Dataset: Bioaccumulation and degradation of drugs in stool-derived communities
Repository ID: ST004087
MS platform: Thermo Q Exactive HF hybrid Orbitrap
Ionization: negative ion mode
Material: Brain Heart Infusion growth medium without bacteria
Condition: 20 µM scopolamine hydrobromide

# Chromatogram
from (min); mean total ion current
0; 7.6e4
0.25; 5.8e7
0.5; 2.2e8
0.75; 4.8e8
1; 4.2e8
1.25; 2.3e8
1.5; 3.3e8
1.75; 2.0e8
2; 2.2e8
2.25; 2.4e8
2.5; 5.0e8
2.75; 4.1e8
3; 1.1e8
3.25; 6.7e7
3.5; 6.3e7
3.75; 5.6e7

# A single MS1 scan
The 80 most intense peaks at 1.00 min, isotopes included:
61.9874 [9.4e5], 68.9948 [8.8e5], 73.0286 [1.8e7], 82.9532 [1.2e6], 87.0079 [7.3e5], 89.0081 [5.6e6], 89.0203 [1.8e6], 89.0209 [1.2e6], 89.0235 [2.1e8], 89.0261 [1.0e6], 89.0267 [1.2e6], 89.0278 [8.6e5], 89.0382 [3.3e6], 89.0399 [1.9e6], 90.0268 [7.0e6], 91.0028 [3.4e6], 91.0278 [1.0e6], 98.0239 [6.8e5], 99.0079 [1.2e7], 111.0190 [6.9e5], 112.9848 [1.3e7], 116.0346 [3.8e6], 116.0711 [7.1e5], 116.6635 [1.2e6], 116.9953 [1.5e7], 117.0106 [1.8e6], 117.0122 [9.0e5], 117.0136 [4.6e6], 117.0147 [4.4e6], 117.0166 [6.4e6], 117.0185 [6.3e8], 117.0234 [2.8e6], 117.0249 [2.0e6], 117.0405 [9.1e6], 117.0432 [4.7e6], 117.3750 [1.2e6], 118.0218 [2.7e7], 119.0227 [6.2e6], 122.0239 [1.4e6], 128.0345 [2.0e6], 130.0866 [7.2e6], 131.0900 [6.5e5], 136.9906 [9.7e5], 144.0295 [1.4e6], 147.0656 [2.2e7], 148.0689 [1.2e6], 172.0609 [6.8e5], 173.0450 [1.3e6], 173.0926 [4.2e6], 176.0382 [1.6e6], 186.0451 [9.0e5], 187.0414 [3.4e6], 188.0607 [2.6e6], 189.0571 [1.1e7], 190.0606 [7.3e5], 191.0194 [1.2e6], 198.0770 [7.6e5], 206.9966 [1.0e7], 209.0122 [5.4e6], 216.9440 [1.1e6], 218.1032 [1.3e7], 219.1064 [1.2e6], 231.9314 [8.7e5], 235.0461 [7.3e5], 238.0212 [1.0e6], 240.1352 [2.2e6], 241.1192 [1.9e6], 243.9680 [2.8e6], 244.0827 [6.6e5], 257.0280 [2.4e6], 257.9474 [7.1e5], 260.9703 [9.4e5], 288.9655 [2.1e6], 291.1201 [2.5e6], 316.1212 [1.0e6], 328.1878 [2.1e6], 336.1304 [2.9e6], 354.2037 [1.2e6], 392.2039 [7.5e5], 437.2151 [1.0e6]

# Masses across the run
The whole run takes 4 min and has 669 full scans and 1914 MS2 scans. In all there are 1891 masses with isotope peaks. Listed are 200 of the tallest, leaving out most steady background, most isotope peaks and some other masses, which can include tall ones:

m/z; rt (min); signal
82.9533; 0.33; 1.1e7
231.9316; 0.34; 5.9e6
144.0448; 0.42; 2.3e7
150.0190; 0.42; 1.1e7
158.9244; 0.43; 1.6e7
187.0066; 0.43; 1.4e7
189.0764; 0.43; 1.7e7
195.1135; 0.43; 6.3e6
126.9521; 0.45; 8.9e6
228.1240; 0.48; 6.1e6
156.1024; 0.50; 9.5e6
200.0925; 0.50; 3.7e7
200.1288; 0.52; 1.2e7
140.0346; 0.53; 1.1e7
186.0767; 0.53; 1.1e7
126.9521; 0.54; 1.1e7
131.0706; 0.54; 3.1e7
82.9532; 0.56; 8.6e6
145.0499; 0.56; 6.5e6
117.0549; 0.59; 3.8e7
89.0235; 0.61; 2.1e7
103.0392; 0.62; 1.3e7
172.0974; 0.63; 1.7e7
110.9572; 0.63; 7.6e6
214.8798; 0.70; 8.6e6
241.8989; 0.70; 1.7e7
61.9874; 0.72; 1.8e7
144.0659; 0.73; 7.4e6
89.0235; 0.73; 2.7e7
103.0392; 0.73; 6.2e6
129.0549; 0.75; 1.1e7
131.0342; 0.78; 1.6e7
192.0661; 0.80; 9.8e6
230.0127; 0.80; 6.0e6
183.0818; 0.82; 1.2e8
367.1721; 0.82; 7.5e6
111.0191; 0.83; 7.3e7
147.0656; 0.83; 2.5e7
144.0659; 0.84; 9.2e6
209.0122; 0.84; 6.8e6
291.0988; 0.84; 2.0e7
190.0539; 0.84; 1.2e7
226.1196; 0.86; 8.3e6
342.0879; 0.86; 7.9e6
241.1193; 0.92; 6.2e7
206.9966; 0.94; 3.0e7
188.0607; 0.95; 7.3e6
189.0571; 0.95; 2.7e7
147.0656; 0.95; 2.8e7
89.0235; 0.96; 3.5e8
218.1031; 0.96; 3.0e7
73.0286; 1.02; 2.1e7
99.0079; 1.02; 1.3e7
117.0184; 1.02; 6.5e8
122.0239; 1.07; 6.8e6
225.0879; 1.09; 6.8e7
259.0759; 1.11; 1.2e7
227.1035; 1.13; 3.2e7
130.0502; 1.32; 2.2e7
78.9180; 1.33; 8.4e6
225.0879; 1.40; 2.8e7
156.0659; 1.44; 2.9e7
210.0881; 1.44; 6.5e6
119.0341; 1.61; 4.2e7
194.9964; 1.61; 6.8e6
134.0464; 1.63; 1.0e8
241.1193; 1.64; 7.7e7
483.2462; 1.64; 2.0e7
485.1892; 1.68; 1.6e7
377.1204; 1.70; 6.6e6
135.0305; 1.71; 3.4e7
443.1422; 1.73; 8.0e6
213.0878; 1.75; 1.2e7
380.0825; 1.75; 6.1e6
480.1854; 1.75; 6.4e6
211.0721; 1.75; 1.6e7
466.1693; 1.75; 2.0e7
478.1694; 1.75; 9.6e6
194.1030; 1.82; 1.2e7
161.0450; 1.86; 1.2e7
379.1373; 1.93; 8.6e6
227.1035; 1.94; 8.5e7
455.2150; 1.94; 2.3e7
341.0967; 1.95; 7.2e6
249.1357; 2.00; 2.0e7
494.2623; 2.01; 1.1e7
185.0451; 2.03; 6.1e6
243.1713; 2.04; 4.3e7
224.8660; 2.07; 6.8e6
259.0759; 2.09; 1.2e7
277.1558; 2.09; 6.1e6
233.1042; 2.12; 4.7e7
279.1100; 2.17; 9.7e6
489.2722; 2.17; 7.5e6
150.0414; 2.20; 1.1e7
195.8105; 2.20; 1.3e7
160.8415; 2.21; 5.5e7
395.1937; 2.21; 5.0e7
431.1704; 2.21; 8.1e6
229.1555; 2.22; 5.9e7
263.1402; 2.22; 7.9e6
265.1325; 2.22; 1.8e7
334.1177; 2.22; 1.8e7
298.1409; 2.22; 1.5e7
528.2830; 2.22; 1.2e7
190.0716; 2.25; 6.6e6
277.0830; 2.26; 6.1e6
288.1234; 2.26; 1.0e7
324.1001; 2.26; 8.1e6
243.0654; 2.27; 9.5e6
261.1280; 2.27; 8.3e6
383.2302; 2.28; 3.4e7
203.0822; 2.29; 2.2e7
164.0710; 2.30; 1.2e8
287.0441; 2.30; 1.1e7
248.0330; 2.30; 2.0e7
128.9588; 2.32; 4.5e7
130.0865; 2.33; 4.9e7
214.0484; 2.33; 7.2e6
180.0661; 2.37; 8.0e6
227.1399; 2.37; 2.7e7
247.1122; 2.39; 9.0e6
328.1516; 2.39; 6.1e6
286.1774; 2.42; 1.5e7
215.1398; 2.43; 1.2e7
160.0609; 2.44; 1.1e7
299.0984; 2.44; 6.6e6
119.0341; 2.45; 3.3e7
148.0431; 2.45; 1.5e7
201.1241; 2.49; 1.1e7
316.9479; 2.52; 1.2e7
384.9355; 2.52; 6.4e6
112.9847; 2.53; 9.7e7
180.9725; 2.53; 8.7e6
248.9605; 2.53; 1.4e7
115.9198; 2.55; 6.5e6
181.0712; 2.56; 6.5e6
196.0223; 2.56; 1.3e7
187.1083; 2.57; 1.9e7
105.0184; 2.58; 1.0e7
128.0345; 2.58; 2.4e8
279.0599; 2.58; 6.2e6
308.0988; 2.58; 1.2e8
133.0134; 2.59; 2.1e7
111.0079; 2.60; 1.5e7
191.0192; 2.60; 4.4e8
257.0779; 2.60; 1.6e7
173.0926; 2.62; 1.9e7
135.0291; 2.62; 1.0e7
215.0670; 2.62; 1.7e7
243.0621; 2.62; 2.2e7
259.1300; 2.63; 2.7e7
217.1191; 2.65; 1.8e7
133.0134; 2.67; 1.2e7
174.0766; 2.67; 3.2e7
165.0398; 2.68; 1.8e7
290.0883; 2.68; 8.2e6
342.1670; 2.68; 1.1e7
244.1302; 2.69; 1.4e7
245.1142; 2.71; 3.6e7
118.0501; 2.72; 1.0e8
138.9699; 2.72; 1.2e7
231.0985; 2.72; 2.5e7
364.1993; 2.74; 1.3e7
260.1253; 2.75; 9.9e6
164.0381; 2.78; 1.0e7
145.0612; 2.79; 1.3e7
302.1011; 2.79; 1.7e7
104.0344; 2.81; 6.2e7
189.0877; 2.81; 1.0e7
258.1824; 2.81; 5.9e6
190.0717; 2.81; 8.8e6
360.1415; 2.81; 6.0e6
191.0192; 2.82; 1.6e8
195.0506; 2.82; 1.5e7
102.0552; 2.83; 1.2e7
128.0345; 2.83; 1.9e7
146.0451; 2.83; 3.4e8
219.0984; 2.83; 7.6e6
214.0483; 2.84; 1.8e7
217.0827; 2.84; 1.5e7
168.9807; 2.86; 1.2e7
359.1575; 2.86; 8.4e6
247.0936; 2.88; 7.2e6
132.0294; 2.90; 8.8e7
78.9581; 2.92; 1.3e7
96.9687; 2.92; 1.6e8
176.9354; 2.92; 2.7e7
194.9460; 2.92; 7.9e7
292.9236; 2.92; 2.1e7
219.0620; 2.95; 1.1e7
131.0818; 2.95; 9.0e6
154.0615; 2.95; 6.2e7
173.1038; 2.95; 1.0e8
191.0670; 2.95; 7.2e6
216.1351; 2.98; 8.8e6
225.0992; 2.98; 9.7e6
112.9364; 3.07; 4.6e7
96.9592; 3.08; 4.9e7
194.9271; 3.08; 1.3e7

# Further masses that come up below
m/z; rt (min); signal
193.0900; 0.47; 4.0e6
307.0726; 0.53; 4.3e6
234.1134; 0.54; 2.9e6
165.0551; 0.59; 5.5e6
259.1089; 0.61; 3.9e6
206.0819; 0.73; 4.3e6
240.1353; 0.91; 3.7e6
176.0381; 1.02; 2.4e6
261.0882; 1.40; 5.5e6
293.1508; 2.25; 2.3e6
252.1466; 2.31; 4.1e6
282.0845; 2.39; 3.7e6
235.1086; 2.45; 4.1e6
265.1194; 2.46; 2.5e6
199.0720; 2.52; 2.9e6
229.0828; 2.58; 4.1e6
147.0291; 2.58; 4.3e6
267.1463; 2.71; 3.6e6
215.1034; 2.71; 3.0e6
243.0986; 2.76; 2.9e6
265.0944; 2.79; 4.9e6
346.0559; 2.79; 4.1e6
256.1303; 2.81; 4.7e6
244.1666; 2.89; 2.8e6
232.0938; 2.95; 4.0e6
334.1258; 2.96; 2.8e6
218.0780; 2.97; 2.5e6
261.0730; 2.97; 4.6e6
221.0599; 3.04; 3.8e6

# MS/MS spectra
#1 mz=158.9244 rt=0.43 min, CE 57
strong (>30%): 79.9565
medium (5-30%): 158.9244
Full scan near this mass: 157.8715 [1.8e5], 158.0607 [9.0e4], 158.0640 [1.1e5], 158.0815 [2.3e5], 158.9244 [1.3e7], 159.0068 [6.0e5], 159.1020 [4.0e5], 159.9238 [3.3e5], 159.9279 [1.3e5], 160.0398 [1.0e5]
[M-H]- of CH4O3S3; best candidate, uncertain: (sulfodisulfanyl)methane, CSSS(=O)(=O)O. This scan alone may not settle the call.
Structure candidates for CH4O3S3 [M-H]-, most likely first:
- 0.69 (sulfodisulfanyl)methane, CSSS(=O)(=O)O
- 0.31 none of these

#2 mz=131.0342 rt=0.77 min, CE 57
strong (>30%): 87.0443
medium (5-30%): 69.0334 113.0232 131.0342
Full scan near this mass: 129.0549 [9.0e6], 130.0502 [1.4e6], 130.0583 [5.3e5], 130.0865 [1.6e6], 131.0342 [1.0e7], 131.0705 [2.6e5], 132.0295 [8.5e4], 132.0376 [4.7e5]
[M-H]- of C5H8O4; best candidate, uncertain: Glutaric acid, O=C(O)CCCC(=O)O.
Structure candidates for C5H8O4 [M-H]-, most likely first:
- 0.65 Glutaric acid, O=C(O)CCCC(=O)O
- 0.04 Methylsuccinic acid, CC(CC(=O)O)C(=O)O
- 0.03 2-hydroxy-2-methyl-3-oxobutanoic acid, CC(=O)C(C)(O)C(=O)O
- 0.28 none of these

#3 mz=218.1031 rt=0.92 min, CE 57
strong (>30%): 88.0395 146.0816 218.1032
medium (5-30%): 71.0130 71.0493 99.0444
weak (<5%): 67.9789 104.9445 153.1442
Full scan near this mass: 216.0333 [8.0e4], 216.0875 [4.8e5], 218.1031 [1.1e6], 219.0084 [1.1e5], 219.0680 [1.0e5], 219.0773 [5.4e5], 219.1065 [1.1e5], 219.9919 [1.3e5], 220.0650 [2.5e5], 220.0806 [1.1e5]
Level 2: pantothenic acid | C9H17NO5 | [M-H]- | CC(C)(CO)C(O)C(=O)NCCC(=O)O

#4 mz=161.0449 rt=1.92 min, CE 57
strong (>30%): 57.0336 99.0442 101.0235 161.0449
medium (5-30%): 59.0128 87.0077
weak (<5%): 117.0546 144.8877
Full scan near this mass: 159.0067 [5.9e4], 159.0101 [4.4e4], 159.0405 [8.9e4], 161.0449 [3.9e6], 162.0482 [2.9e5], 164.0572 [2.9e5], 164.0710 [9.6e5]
Meglutol, C6H10O5, [M-H]-, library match (level 2). SMILES CC(O)(CC(=O)O)CC(=O)O

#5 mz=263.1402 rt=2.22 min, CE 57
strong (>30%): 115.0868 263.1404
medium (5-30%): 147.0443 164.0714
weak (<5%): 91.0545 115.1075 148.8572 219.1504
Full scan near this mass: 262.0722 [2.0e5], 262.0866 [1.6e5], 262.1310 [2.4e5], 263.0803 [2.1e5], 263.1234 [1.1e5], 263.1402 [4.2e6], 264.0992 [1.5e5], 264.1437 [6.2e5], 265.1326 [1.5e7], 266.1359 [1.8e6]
Valylphenylalanine, C14H20N2O3, [M-H]-, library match (level 2). SMILES CC(C)C(N)C(=O)NC(Cc1ccccc1)C(=O)O

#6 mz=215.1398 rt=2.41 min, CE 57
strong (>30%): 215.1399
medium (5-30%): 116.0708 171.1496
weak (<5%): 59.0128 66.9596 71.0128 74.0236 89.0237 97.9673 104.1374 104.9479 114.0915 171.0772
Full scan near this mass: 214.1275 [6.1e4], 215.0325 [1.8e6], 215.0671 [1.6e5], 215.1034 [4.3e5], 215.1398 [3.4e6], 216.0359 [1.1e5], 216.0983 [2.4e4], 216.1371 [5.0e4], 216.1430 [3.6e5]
[M-H]- of C10H20N2O3; a weak lead is Valylvaline, CC(C)C(N)C(=O)NC(C(=O)O)C(C)C or something close to it.

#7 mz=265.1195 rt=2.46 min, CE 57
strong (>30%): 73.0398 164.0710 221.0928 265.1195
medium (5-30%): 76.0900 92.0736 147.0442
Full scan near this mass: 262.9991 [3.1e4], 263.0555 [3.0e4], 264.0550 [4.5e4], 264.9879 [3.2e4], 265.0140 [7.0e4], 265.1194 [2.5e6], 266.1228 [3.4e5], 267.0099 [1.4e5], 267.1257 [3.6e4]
H-Thr-Phe-OH, CC(O)C(N)C(=O)NC(Cc1ccccc1)C(=O)O or a close isomer (C13H18N2O4, [M-H]-).

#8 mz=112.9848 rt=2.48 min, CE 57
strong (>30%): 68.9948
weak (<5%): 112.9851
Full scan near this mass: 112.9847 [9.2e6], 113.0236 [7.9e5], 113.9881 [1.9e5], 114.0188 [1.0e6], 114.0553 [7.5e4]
Likely Trifluoroacetic acid, O=C(O)C(F)(F)F (C2HF3O2, [M-H]-).
Structure candidates for C2HF3O2 [M-H]-, most likely first:
- 0.82 Trifluoroacetic acid, O=C(O)C(F)(F)F
- 0.18 none of these

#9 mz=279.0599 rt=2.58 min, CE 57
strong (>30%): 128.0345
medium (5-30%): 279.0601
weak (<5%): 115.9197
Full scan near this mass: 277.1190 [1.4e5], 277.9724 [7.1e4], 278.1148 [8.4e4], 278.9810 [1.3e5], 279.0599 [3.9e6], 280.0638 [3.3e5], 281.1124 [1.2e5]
[M+Na-2H]- of C10H14N2O6; a weak lead is PyroGlu-Glu, O=C(O)CCC(NC(=O)C1CCC(=O)N1)C(=O)O or something close to it. This ion alone may not settle the call.

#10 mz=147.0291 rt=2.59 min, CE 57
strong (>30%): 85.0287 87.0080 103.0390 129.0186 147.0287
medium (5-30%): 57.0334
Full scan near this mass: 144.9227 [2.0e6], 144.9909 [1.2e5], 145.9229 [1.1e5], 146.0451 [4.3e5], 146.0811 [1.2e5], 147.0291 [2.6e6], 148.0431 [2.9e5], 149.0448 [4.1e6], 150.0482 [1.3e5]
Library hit: Citramalic acid; C5H8O5; [M-H]-; CC(O)(CC(=O)O)C(=O)O. Isomers are not excluded.

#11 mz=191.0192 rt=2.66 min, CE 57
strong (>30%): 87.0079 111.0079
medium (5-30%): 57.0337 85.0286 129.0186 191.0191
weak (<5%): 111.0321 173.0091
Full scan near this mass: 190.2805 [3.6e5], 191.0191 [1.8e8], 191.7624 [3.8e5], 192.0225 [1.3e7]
Putatively Citric acid (C6H8O7, [M-H]-): O=C(O)CC(O)(CC(=O)O)C(=O)O

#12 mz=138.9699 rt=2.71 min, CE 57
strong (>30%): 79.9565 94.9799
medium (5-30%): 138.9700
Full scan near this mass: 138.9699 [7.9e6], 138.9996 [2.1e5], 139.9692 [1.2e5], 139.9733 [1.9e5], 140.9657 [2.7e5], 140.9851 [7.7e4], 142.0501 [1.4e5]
Likely Sulfoacetic acid, O=C(O)CS(=O)(=O)O (C2H4O5S, [M-H]-). Class: Organic sulfonic acids and derivatives.
Structure candidates for C2H4O5S [M-H]-, most likely first:
- 0.80 Sulfoacetic acid, O=C(O)CS(=O)(=O)O
- 0.20 none of these

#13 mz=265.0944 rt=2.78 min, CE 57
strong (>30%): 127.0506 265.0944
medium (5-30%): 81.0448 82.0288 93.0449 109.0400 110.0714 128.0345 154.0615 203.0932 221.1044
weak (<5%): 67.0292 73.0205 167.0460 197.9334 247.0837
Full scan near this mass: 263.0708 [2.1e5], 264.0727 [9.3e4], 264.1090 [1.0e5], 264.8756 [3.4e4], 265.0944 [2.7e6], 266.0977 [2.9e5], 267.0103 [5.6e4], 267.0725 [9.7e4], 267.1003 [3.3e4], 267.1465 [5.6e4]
Likely O=C1CCC(C(=O)NC(Cc2cnc[nH]2)C(=O)O)N1 or a close isomer (C11H14N4O4, [M-H]-). Class: Carboxylic acids and derivatives.

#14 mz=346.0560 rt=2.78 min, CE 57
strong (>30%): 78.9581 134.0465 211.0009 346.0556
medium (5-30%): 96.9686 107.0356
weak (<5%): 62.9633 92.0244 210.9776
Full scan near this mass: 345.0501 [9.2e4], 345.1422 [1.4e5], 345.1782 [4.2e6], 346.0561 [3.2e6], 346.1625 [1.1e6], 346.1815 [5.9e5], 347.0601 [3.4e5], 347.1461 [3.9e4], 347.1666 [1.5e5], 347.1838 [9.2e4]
Putatively 3'-AMP (C10H14N5O7P, [M-H]-): Nc1ncnc2c1ncn2C1OC(CO)C(OP(=O)(O)O)C1O

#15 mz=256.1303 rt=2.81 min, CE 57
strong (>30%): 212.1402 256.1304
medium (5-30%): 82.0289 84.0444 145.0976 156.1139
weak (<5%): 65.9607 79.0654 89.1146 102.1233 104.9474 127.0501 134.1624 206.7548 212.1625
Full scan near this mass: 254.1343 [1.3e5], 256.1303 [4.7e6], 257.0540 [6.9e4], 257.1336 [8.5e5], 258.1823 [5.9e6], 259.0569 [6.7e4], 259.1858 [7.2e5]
[M-H]- of C11H19N3O4; a weak lead is PyroGlu-Lys, NCCCCC(NC(=O)C1CCC(=O)N1)C(=O)O or something close to it. Class: Carboxylic acids and derivatives.

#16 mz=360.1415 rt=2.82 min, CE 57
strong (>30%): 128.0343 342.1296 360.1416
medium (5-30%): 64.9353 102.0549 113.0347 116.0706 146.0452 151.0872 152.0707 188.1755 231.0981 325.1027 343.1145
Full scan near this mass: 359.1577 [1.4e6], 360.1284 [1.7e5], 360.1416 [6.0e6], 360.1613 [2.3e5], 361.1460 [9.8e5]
[M-H]- of C14H23N3O8; a weak lead is Asp-Val-Glu, CC(C)C(NC(=O)C(N)CC(=O)O)C(=O)NC(CCC(=O)O)C(=O)O or something close to it.

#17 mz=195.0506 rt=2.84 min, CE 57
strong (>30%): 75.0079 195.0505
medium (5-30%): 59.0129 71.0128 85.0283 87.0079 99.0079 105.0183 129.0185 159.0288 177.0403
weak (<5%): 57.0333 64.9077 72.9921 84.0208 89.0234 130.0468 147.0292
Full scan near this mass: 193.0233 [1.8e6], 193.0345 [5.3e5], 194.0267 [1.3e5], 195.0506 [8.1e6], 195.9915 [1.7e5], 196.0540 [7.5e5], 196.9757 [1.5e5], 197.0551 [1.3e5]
C6H12O7, [M-H]-: Gluconic acid or an isomer (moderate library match). C(O)C(O)C(O)C(O)C(O)C(=O)O Stereochemistry is not determined.

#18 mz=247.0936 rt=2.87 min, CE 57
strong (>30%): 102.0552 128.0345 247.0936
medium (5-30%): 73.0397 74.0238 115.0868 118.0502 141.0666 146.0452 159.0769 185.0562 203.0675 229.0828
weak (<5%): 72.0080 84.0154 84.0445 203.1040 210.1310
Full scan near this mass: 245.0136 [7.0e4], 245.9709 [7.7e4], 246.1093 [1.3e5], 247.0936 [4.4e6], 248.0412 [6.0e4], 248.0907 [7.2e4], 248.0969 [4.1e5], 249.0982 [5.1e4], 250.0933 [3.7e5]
[M-H]- of C9H16N2O6; a weak lead is Thr-Glu, CC(O)C(N)C(=O)NC(CCC(=O)O)C(=O)O or something close to it. Class: Carboxylic acids and derivatives.

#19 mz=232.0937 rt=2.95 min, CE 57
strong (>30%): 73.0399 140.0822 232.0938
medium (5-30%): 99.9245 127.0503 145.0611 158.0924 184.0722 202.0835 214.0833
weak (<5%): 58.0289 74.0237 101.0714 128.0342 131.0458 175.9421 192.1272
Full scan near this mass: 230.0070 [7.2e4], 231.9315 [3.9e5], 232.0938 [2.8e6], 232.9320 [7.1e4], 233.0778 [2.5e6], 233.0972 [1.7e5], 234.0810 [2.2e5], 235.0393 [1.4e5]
[M-H]- of C8H15N3O5; a weak lead is Ser-Gln, NC(=O)CCC(NC(=O)C(N)CO)C(=O)O or something close to it.

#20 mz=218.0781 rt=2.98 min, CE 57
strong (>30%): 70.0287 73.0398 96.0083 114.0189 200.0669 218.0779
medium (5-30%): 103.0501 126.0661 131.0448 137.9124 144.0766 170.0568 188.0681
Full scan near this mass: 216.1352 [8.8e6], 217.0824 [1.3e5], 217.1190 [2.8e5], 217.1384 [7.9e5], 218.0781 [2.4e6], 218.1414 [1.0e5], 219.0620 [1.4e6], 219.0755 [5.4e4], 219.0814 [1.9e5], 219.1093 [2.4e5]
[M-H]- of C7H13N3O5; a weak lead is Ser-Asn, NC(=O)CC(NC(=O)C(N)CO)C(=O)O or something close to it.

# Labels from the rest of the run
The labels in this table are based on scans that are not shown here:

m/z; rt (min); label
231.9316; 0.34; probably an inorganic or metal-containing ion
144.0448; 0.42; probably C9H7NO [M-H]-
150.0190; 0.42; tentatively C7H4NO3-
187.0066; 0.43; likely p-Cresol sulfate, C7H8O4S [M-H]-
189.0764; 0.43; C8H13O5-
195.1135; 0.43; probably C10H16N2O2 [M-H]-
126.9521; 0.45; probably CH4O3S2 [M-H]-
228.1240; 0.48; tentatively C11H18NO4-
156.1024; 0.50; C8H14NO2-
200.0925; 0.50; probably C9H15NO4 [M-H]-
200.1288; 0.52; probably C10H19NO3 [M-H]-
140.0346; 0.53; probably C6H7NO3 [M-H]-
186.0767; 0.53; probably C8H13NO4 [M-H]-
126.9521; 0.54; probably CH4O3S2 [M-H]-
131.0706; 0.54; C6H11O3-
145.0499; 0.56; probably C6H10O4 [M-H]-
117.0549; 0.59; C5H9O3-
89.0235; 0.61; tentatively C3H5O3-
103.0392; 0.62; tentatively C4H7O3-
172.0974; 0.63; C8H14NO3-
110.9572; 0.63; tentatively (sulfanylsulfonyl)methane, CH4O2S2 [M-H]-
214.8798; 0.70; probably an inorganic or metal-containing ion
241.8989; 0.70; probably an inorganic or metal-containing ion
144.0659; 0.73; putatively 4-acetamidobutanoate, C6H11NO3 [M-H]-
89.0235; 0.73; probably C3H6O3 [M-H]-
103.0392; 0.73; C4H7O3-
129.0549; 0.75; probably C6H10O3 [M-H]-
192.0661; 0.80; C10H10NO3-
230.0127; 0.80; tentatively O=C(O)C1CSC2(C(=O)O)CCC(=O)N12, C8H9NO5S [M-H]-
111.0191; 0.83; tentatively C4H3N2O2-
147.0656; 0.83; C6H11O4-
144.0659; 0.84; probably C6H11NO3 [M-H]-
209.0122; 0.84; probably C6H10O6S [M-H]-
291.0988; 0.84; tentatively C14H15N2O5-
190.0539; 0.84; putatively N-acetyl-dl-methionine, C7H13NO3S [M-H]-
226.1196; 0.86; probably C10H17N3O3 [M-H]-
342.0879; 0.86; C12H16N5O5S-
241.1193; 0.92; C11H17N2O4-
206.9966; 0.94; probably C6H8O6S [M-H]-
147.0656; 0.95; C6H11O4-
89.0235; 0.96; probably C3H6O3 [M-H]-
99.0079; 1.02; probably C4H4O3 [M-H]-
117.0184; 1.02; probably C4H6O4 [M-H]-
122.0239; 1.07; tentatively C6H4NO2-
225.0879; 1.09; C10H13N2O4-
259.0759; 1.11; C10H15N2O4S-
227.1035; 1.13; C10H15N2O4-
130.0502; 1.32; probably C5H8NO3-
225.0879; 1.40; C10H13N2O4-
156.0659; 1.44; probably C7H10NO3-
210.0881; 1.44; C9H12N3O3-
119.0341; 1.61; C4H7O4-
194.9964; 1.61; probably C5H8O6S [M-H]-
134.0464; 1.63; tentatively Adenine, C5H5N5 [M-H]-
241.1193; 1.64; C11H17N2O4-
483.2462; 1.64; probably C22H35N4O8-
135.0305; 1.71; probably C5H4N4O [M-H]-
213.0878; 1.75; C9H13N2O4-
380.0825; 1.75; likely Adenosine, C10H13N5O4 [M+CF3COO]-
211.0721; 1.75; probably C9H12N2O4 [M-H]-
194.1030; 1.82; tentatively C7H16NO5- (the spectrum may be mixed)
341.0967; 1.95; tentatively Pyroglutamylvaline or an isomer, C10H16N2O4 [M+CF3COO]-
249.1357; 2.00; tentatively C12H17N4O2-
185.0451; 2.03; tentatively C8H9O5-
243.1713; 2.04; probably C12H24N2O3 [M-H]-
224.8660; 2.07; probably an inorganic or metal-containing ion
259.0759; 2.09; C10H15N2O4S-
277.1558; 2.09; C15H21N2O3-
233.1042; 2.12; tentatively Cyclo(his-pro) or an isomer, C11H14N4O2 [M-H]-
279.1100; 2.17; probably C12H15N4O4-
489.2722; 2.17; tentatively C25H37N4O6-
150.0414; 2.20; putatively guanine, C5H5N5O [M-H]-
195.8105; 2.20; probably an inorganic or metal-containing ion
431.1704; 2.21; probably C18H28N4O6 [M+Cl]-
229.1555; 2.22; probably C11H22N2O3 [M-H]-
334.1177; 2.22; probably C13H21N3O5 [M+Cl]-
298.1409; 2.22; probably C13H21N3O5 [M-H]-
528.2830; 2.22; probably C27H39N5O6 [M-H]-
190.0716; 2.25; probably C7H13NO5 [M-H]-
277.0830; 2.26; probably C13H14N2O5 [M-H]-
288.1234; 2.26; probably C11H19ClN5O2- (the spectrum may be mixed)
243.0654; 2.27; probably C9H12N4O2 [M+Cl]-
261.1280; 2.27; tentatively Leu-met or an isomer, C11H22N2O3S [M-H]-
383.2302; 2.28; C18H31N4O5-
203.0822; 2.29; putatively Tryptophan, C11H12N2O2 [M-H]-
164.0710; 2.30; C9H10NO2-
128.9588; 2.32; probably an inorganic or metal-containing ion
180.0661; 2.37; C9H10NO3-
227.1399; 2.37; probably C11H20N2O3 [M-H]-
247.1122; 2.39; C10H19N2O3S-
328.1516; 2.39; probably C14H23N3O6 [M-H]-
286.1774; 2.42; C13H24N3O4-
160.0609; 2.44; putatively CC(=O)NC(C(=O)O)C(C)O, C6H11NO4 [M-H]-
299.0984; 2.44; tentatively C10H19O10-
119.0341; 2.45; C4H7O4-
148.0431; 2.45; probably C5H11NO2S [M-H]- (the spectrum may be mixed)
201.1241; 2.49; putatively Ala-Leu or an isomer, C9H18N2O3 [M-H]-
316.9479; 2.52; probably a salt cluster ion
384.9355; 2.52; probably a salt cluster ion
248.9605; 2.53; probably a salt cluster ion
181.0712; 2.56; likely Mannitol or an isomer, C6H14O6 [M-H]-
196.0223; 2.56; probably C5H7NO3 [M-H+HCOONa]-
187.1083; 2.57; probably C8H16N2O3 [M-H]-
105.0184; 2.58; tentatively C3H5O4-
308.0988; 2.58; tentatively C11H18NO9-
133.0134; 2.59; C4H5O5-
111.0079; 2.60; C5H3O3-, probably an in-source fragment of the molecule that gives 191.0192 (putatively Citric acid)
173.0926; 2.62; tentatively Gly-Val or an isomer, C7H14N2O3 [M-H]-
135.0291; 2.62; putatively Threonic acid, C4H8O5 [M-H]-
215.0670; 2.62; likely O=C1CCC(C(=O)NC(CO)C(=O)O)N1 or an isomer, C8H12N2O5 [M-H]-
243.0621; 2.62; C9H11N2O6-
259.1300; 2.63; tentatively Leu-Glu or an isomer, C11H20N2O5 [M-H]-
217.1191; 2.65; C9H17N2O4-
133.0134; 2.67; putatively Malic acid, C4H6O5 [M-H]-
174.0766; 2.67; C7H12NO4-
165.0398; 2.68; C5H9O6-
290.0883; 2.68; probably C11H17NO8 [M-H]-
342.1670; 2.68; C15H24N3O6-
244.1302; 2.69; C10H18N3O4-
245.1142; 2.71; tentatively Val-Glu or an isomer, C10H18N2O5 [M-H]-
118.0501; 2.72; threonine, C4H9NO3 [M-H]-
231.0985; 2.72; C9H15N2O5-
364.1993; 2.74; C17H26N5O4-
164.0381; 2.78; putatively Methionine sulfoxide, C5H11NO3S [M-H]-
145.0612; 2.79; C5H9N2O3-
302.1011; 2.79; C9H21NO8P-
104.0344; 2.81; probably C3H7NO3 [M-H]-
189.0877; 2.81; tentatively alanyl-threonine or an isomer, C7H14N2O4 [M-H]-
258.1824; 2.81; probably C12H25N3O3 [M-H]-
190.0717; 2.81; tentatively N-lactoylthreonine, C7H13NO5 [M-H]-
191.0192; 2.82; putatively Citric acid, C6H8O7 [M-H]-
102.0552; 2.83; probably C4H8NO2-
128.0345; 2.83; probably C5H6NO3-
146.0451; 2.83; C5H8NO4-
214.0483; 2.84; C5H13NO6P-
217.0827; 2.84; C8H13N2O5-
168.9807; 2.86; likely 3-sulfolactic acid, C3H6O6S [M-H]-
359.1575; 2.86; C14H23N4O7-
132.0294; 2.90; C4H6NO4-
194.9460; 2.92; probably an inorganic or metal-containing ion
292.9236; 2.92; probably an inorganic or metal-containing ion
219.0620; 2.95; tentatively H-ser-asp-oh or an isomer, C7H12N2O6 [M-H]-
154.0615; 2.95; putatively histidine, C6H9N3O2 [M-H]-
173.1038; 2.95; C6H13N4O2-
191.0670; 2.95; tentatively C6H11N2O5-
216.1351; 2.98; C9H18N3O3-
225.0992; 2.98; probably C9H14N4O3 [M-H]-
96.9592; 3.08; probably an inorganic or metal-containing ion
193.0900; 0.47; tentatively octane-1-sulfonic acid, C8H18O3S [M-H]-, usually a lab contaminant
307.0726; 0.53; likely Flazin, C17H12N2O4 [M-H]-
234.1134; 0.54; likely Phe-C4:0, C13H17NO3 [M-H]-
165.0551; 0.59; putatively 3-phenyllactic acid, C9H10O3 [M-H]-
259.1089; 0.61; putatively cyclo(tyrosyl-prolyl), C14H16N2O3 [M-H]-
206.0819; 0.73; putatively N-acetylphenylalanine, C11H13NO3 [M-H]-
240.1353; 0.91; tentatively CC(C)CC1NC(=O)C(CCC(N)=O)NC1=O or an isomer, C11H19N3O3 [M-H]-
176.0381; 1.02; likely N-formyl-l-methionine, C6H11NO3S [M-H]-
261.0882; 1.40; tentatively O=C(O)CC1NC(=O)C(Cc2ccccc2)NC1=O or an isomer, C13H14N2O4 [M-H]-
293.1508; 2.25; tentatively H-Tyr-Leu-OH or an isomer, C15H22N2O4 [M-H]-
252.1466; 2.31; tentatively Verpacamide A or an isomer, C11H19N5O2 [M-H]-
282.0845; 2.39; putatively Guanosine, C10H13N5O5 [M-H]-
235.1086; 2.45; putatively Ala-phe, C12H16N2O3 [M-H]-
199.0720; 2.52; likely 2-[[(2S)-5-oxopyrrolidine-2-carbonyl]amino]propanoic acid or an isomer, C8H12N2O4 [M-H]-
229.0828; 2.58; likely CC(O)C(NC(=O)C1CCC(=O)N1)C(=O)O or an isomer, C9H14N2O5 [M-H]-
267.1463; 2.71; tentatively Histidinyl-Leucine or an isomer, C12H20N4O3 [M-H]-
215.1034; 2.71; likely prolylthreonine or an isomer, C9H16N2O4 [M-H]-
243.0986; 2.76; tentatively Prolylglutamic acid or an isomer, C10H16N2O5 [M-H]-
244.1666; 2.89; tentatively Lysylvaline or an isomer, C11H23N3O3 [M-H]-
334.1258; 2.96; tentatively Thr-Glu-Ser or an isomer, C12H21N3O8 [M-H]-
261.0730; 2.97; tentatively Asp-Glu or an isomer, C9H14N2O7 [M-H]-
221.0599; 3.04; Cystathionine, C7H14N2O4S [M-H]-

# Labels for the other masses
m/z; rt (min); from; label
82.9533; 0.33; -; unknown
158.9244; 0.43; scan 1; tentatively (sulfodisulfanyl)methane, CH4O3S3 [M-H]-
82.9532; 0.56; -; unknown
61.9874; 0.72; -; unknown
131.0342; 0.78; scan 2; tentatively Glutaric acid, C5H8O4 [M-H]-
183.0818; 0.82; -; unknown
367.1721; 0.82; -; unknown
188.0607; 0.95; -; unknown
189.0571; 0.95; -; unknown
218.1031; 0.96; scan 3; putatively pantothenic acid, C9H17NO5 [M-H]-
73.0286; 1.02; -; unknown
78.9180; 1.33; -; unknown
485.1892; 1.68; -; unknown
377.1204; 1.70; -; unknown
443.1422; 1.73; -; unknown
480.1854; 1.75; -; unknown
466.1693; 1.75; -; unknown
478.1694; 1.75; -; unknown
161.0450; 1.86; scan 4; putatively Meglutol, C6H10O5 [M-H]-
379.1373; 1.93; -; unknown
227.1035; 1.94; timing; probably [M-H]- of the molecule that gives 341.0967 (tentatively Pyroglutamylvaline or an isomer)
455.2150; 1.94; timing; probably [2M-H]- of the molecule that gives 341.0967 (tentatively Pyroglutamylvaline or an isomer)
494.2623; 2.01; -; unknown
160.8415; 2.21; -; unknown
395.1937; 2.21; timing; probably [M-H]- of the molecule that gives 431.1704 (C18H28N4O6)
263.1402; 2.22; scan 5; putatively Valylphenylalanine, C14H20N2O3 [M-H]-
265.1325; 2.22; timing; probably [M+Cl]- of the molecule that gives 229.1555 (C11H22N2O3)
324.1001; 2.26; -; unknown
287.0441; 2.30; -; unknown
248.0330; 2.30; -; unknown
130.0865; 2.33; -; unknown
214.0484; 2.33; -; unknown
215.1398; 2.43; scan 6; tentatively Valylvaline or an isomer, C10H20N2O3 [M-H]-
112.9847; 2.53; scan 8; likely Trifluoroacetic acid, C2HF3O2 [M-H]-, usually a lab contaminant
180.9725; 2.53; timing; probably [M-H+HCOONa]- of the molecule that gives 112.9847 (likely Trifluoroacetic acid), usually a lab contaminant
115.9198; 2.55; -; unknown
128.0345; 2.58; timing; probably [M-H]- of the molecule that gives 196.0223 (C5H7NO3)
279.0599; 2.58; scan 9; tentatively PyroGlu-Glu or an isomer, C10H14N2O6 [M+Na-2H]-
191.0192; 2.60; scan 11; putatively Citric acid, C6H8O7 [M-H]-
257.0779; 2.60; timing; probably [M-H]- of the molecule that gives 279.0599 (tentatively PyroGlu-Glu or an isomer)
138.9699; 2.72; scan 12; likely Sulfoacetic acid, C2H4O5S [M-H]-
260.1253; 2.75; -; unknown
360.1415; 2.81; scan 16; tentatively Asp-Val-Glu or an isomer, C14H23N3O8 [M-H]-
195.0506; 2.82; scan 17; tentatively Gluconic acid or an isomer, C6H12O7 [M-H]-
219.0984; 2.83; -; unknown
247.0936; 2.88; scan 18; tentatively Thr-Glu or an isomer, C9H16N2O6 [M-H]-
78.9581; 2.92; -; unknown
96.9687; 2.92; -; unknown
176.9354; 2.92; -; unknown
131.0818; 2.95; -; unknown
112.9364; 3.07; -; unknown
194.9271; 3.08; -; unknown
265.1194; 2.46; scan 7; H-Thr-Phe-OH or an isomer, C13H18N2O4 [M-H]-
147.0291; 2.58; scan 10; putatively Citramalic acid, C5H8O5 [M-H]-
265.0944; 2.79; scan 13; likely O=C1CCC(C(=O)NC(Cc2cnc[nH]2)C(=O)O)N1 or an isomer, C11H14N4O4 [M-H]-
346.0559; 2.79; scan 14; putatively 3'-AMP, C10H14N5O7P [M-H]-
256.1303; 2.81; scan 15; tentatively PyroGlu-Lys or an isomer, C11H19N3O4 [M-H]-
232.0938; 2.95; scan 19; tentatively Ser-Gln or an isomer, C8H15N3O5 [M-H]-
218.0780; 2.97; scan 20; tentatively Ser-Asn or an isomer, C7H13N3O5 [M-H]-

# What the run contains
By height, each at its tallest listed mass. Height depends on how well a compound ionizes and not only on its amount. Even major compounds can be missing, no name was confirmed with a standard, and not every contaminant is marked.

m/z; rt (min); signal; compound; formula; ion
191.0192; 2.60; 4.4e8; putatively Citric acid; C6H8O7; [M-H]-
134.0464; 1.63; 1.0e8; tentatively Adenine; C5H5N5; [M-H]-
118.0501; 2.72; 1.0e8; threonine; C4H9NO3; [M-H]-
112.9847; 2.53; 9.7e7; likely Trifluoroacetic acid, usually a lab contaminant; C2HF3O2; [M-H]-
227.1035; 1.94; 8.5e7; tentatively Pyroglutamylvaline or an isomer; C10H16N2O4; probably [M-H]-
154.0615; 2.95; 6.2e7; putatively histidine; C6H9N3O2; [M-H]-
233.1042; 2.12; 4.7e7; tentatively Cyclo(his-pro) or an isomer; C11H14N4O2; [M-H]-
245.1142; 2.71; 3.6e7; tentatively Val-Glu or an isomer; C10H18N2O5; [M-H]-
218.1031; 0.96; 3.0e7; putatively pantothenic acid; C9H17NO5; [M-H]-
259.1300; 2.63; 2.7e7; tentatively Leu-Glu or an isomer; C11H20N2O5; [M-H]-
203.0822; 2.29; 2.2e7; putatively Tryptophan; C11H12N2O2; [M-H]-
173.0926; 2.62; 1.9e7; tentatively Gly-Val or an isomer; C7H14N2O3; [M-H]-
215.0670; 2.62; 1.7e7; likely O=C1CCC(C(=O)NC(CO)C(=O)O)N1 or an isomer; C8H12N2O5; [M-H]-
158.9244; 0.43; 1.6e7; tentatively (sulfodisulfanyl)methane; CH4O3S3; [M-H]-
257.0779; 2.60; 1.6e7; tentatively PyroGlu-Glu or an isomer; C10H14N2O6; probably [M-H]-
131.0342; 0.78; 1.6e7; tentatively Glutaric acid; C5H8O4; [M-H]-
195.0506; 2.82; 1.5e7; tentatively Gluconic acid or an isomer; C6H12O7; [M-H]-
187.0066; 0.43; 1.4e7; likely p-Cresol sulfate; C7H8O4S; [M-H]-
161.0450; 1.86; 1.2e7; putatively Meglutol; C6H10O5; [M-H]-
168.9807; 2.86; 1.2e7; likely 3-sulfolactic acid; C3H6O6S; [M-H]-
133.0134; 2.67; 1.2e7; putatively Malic acid; C4H6O5; [M-H]-
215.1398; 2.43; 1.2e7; tentatively Valylvaline or an isomer; C10H20N2O3; [M-H]-
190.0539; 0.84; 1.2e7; putatively N-acetyl-dl-methionine; C7H13NO3S; [M-H]-
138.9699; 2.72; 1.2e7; likely Sulfoacetic acid; C2H4O5S; [M-H]-
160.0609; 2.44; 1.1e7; putatively CC(=O)NC(C(=O)O)C(C)O; C6H11NO4; [M-H]-
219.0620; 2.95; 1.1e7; tentatively H-ser-asp-oh or an isomer; C7H12N2O6; [M-H]-
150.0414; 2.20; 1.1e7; putatively guanine; C5H5N5O; [M-H]-
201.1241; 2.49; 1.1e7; putatively Ala-Leu or an isomer; C9H18N2O3; [M-H]-
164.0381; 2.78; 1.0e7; putatively Methionine sulfoxide; C5H11NO3S; [M-H]-
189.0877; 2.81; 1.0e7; tentatively alanyl-threonine or an isomer; C7H14N2O4; [M-H]-
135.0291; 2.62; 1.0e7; putatively Threonic acid; C4H8O5; [M-H]-
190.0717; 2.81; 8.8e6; tentatively N-lactoylthreonine; C7H13NO5; [M-H]-
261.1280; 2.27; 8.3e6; tentatively Leu-met or an isomer; C11H22N2O3S; [M-H]-
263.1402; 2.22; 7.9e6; putatively Valylphenylalanine; C14H20N2O3; [M-H]-
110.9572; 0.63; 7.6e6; tentatively (sulfanylsulfonyl)methane; CH4O2S2; [M-H]-
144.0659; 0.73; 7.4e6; putatively 4-acetamidobutanoate; C6H11NO3; [M-H]-
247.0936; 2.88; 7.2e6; tentatively Thr-Glu or an isomer; C9H16N2O6; [M-H]-
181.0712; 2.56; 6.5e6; likely Mannitol or an isomer; C6H14O6; [M-H]-
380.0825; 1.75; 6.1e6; likely Adenosine; C10H13N5O4; [M+CF3COO]-
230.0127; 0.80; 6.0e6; tentatively O=C(O)C1CSC2(C(=O)O)CCC(=O)N12; C8H9NO5S; [M-H]-
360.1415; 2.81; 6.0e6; tentatively Asp-Val-Glu or an isomer; C14H23N3O8; [M-H]-
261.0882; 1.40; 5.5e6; tentatively O=C(O)CC1NC(=O)C(Cc2ccccc2)NC1=O or an isomer; C13H14N2O4; [M-H]-
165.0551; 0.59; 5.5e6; putatively 3-phenyllactic acid; C9H10O3; [M-H]-
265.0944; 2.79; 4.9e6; likely O=C1CCC(C(=O)NC(Cc2cnc[nH]2)C(=O)O)N1 or an isomer; C11H14N4O4; [M-H]-
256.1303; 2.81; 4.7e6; tentatively PyroGlu-Lys or an isomer; C11H19N3O4; [M-H]-
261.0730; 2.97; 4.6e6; tentatively Asp-Glu or an isomer; C9H14N2O7; [M-H]-
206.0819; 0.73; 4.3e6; putatively N-acetylphenylalanine; C11H13NO3; [M-H]-
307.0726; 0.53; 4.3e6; likely Flazin; C17H12N2O4; [M-H]-
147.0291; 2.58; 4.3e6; putatively Citramalic acid; C5H8O5; [M-H]-
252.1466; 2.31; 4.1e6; tentatively Verpacamide A or an isomer; C11H19N5O2; [M-H]-
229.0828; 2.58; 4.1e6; likely CC(O)C(NC(=O)C1CCC(=O)N1)C(=O)O or an isomer; C9H14N2O5; [M-H]-
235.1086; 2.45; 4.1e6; putatively Ala-phe; C12H16N2O3; [M-H]-
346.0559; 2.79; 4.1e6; putatively 3'-AMP; C10H14N5O7P; [M-H]-
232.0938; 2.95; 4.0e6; tentatively Ser-Gln or an isomer; C8H15N3O5; [M-H]-
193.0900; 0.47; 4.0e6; tentatively octane-1-sulfonic acid, usually a lab contaminant; C8H18O3S; [M-H]-
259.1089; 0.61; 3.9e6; putatively cyclo(tyrosyl-prolyl); C14H16N2O3; [M-H]-
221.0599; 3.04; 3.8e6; Cystathionine; C7H14N2O4S; [M-H]-
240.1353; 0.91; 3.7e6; tentatively CC(C)CC1NC(=O)C(CCC(N)=O)NC1=O or an isomer; C11H19N3O3; [M-H]-
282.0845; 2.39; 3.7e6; putatively Guanosine; C10H13N5O5; [M-H]-
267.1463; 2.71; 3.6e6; tentatively Histidinyl-Leucine or an isomer; C12H20N4O3; [M-H]-
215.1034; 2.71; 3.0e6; likely prolylthreonine or an isomer; C9H16N2O4; [M-H]-
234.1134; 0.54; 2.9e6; likely Phe-C4:0; C13H17NO3; [M-H]-
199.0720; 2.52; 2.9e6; likely 2-[[(2S)-5-oxopyrrolidine-2-carbonyl]amino]propanoic acid or an isomer; C8H12N2O4; [M-H]-
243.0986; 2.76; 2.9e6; tentatively Prolylglutamic acid or an isomer; C10H16N2O5; [M-H]-
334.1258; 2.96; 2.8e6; tentatively Thr-Glu-Ser or an isomer; C12H21N3O8; [M-H]-
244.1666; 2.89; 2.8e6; tentatively Lysylvaline or an isomer; C11H23N3O3; [M-H]-
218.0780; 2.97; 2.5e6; tentatively Ser-Asn or an isomer; C7H13N3O5; [M-H]-
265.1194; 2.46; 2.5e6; H-Thr-Phe-OH or an isomer; C13H18N2O4; [M-H]-
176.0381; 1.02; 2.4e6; likely N-formyl-l-methionine; C6H11NO3S; [M-H]-
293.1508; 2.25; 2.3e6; tentatively H-Tyr-Leu-OH or an isomer; C15H22N2O4; [M-H]-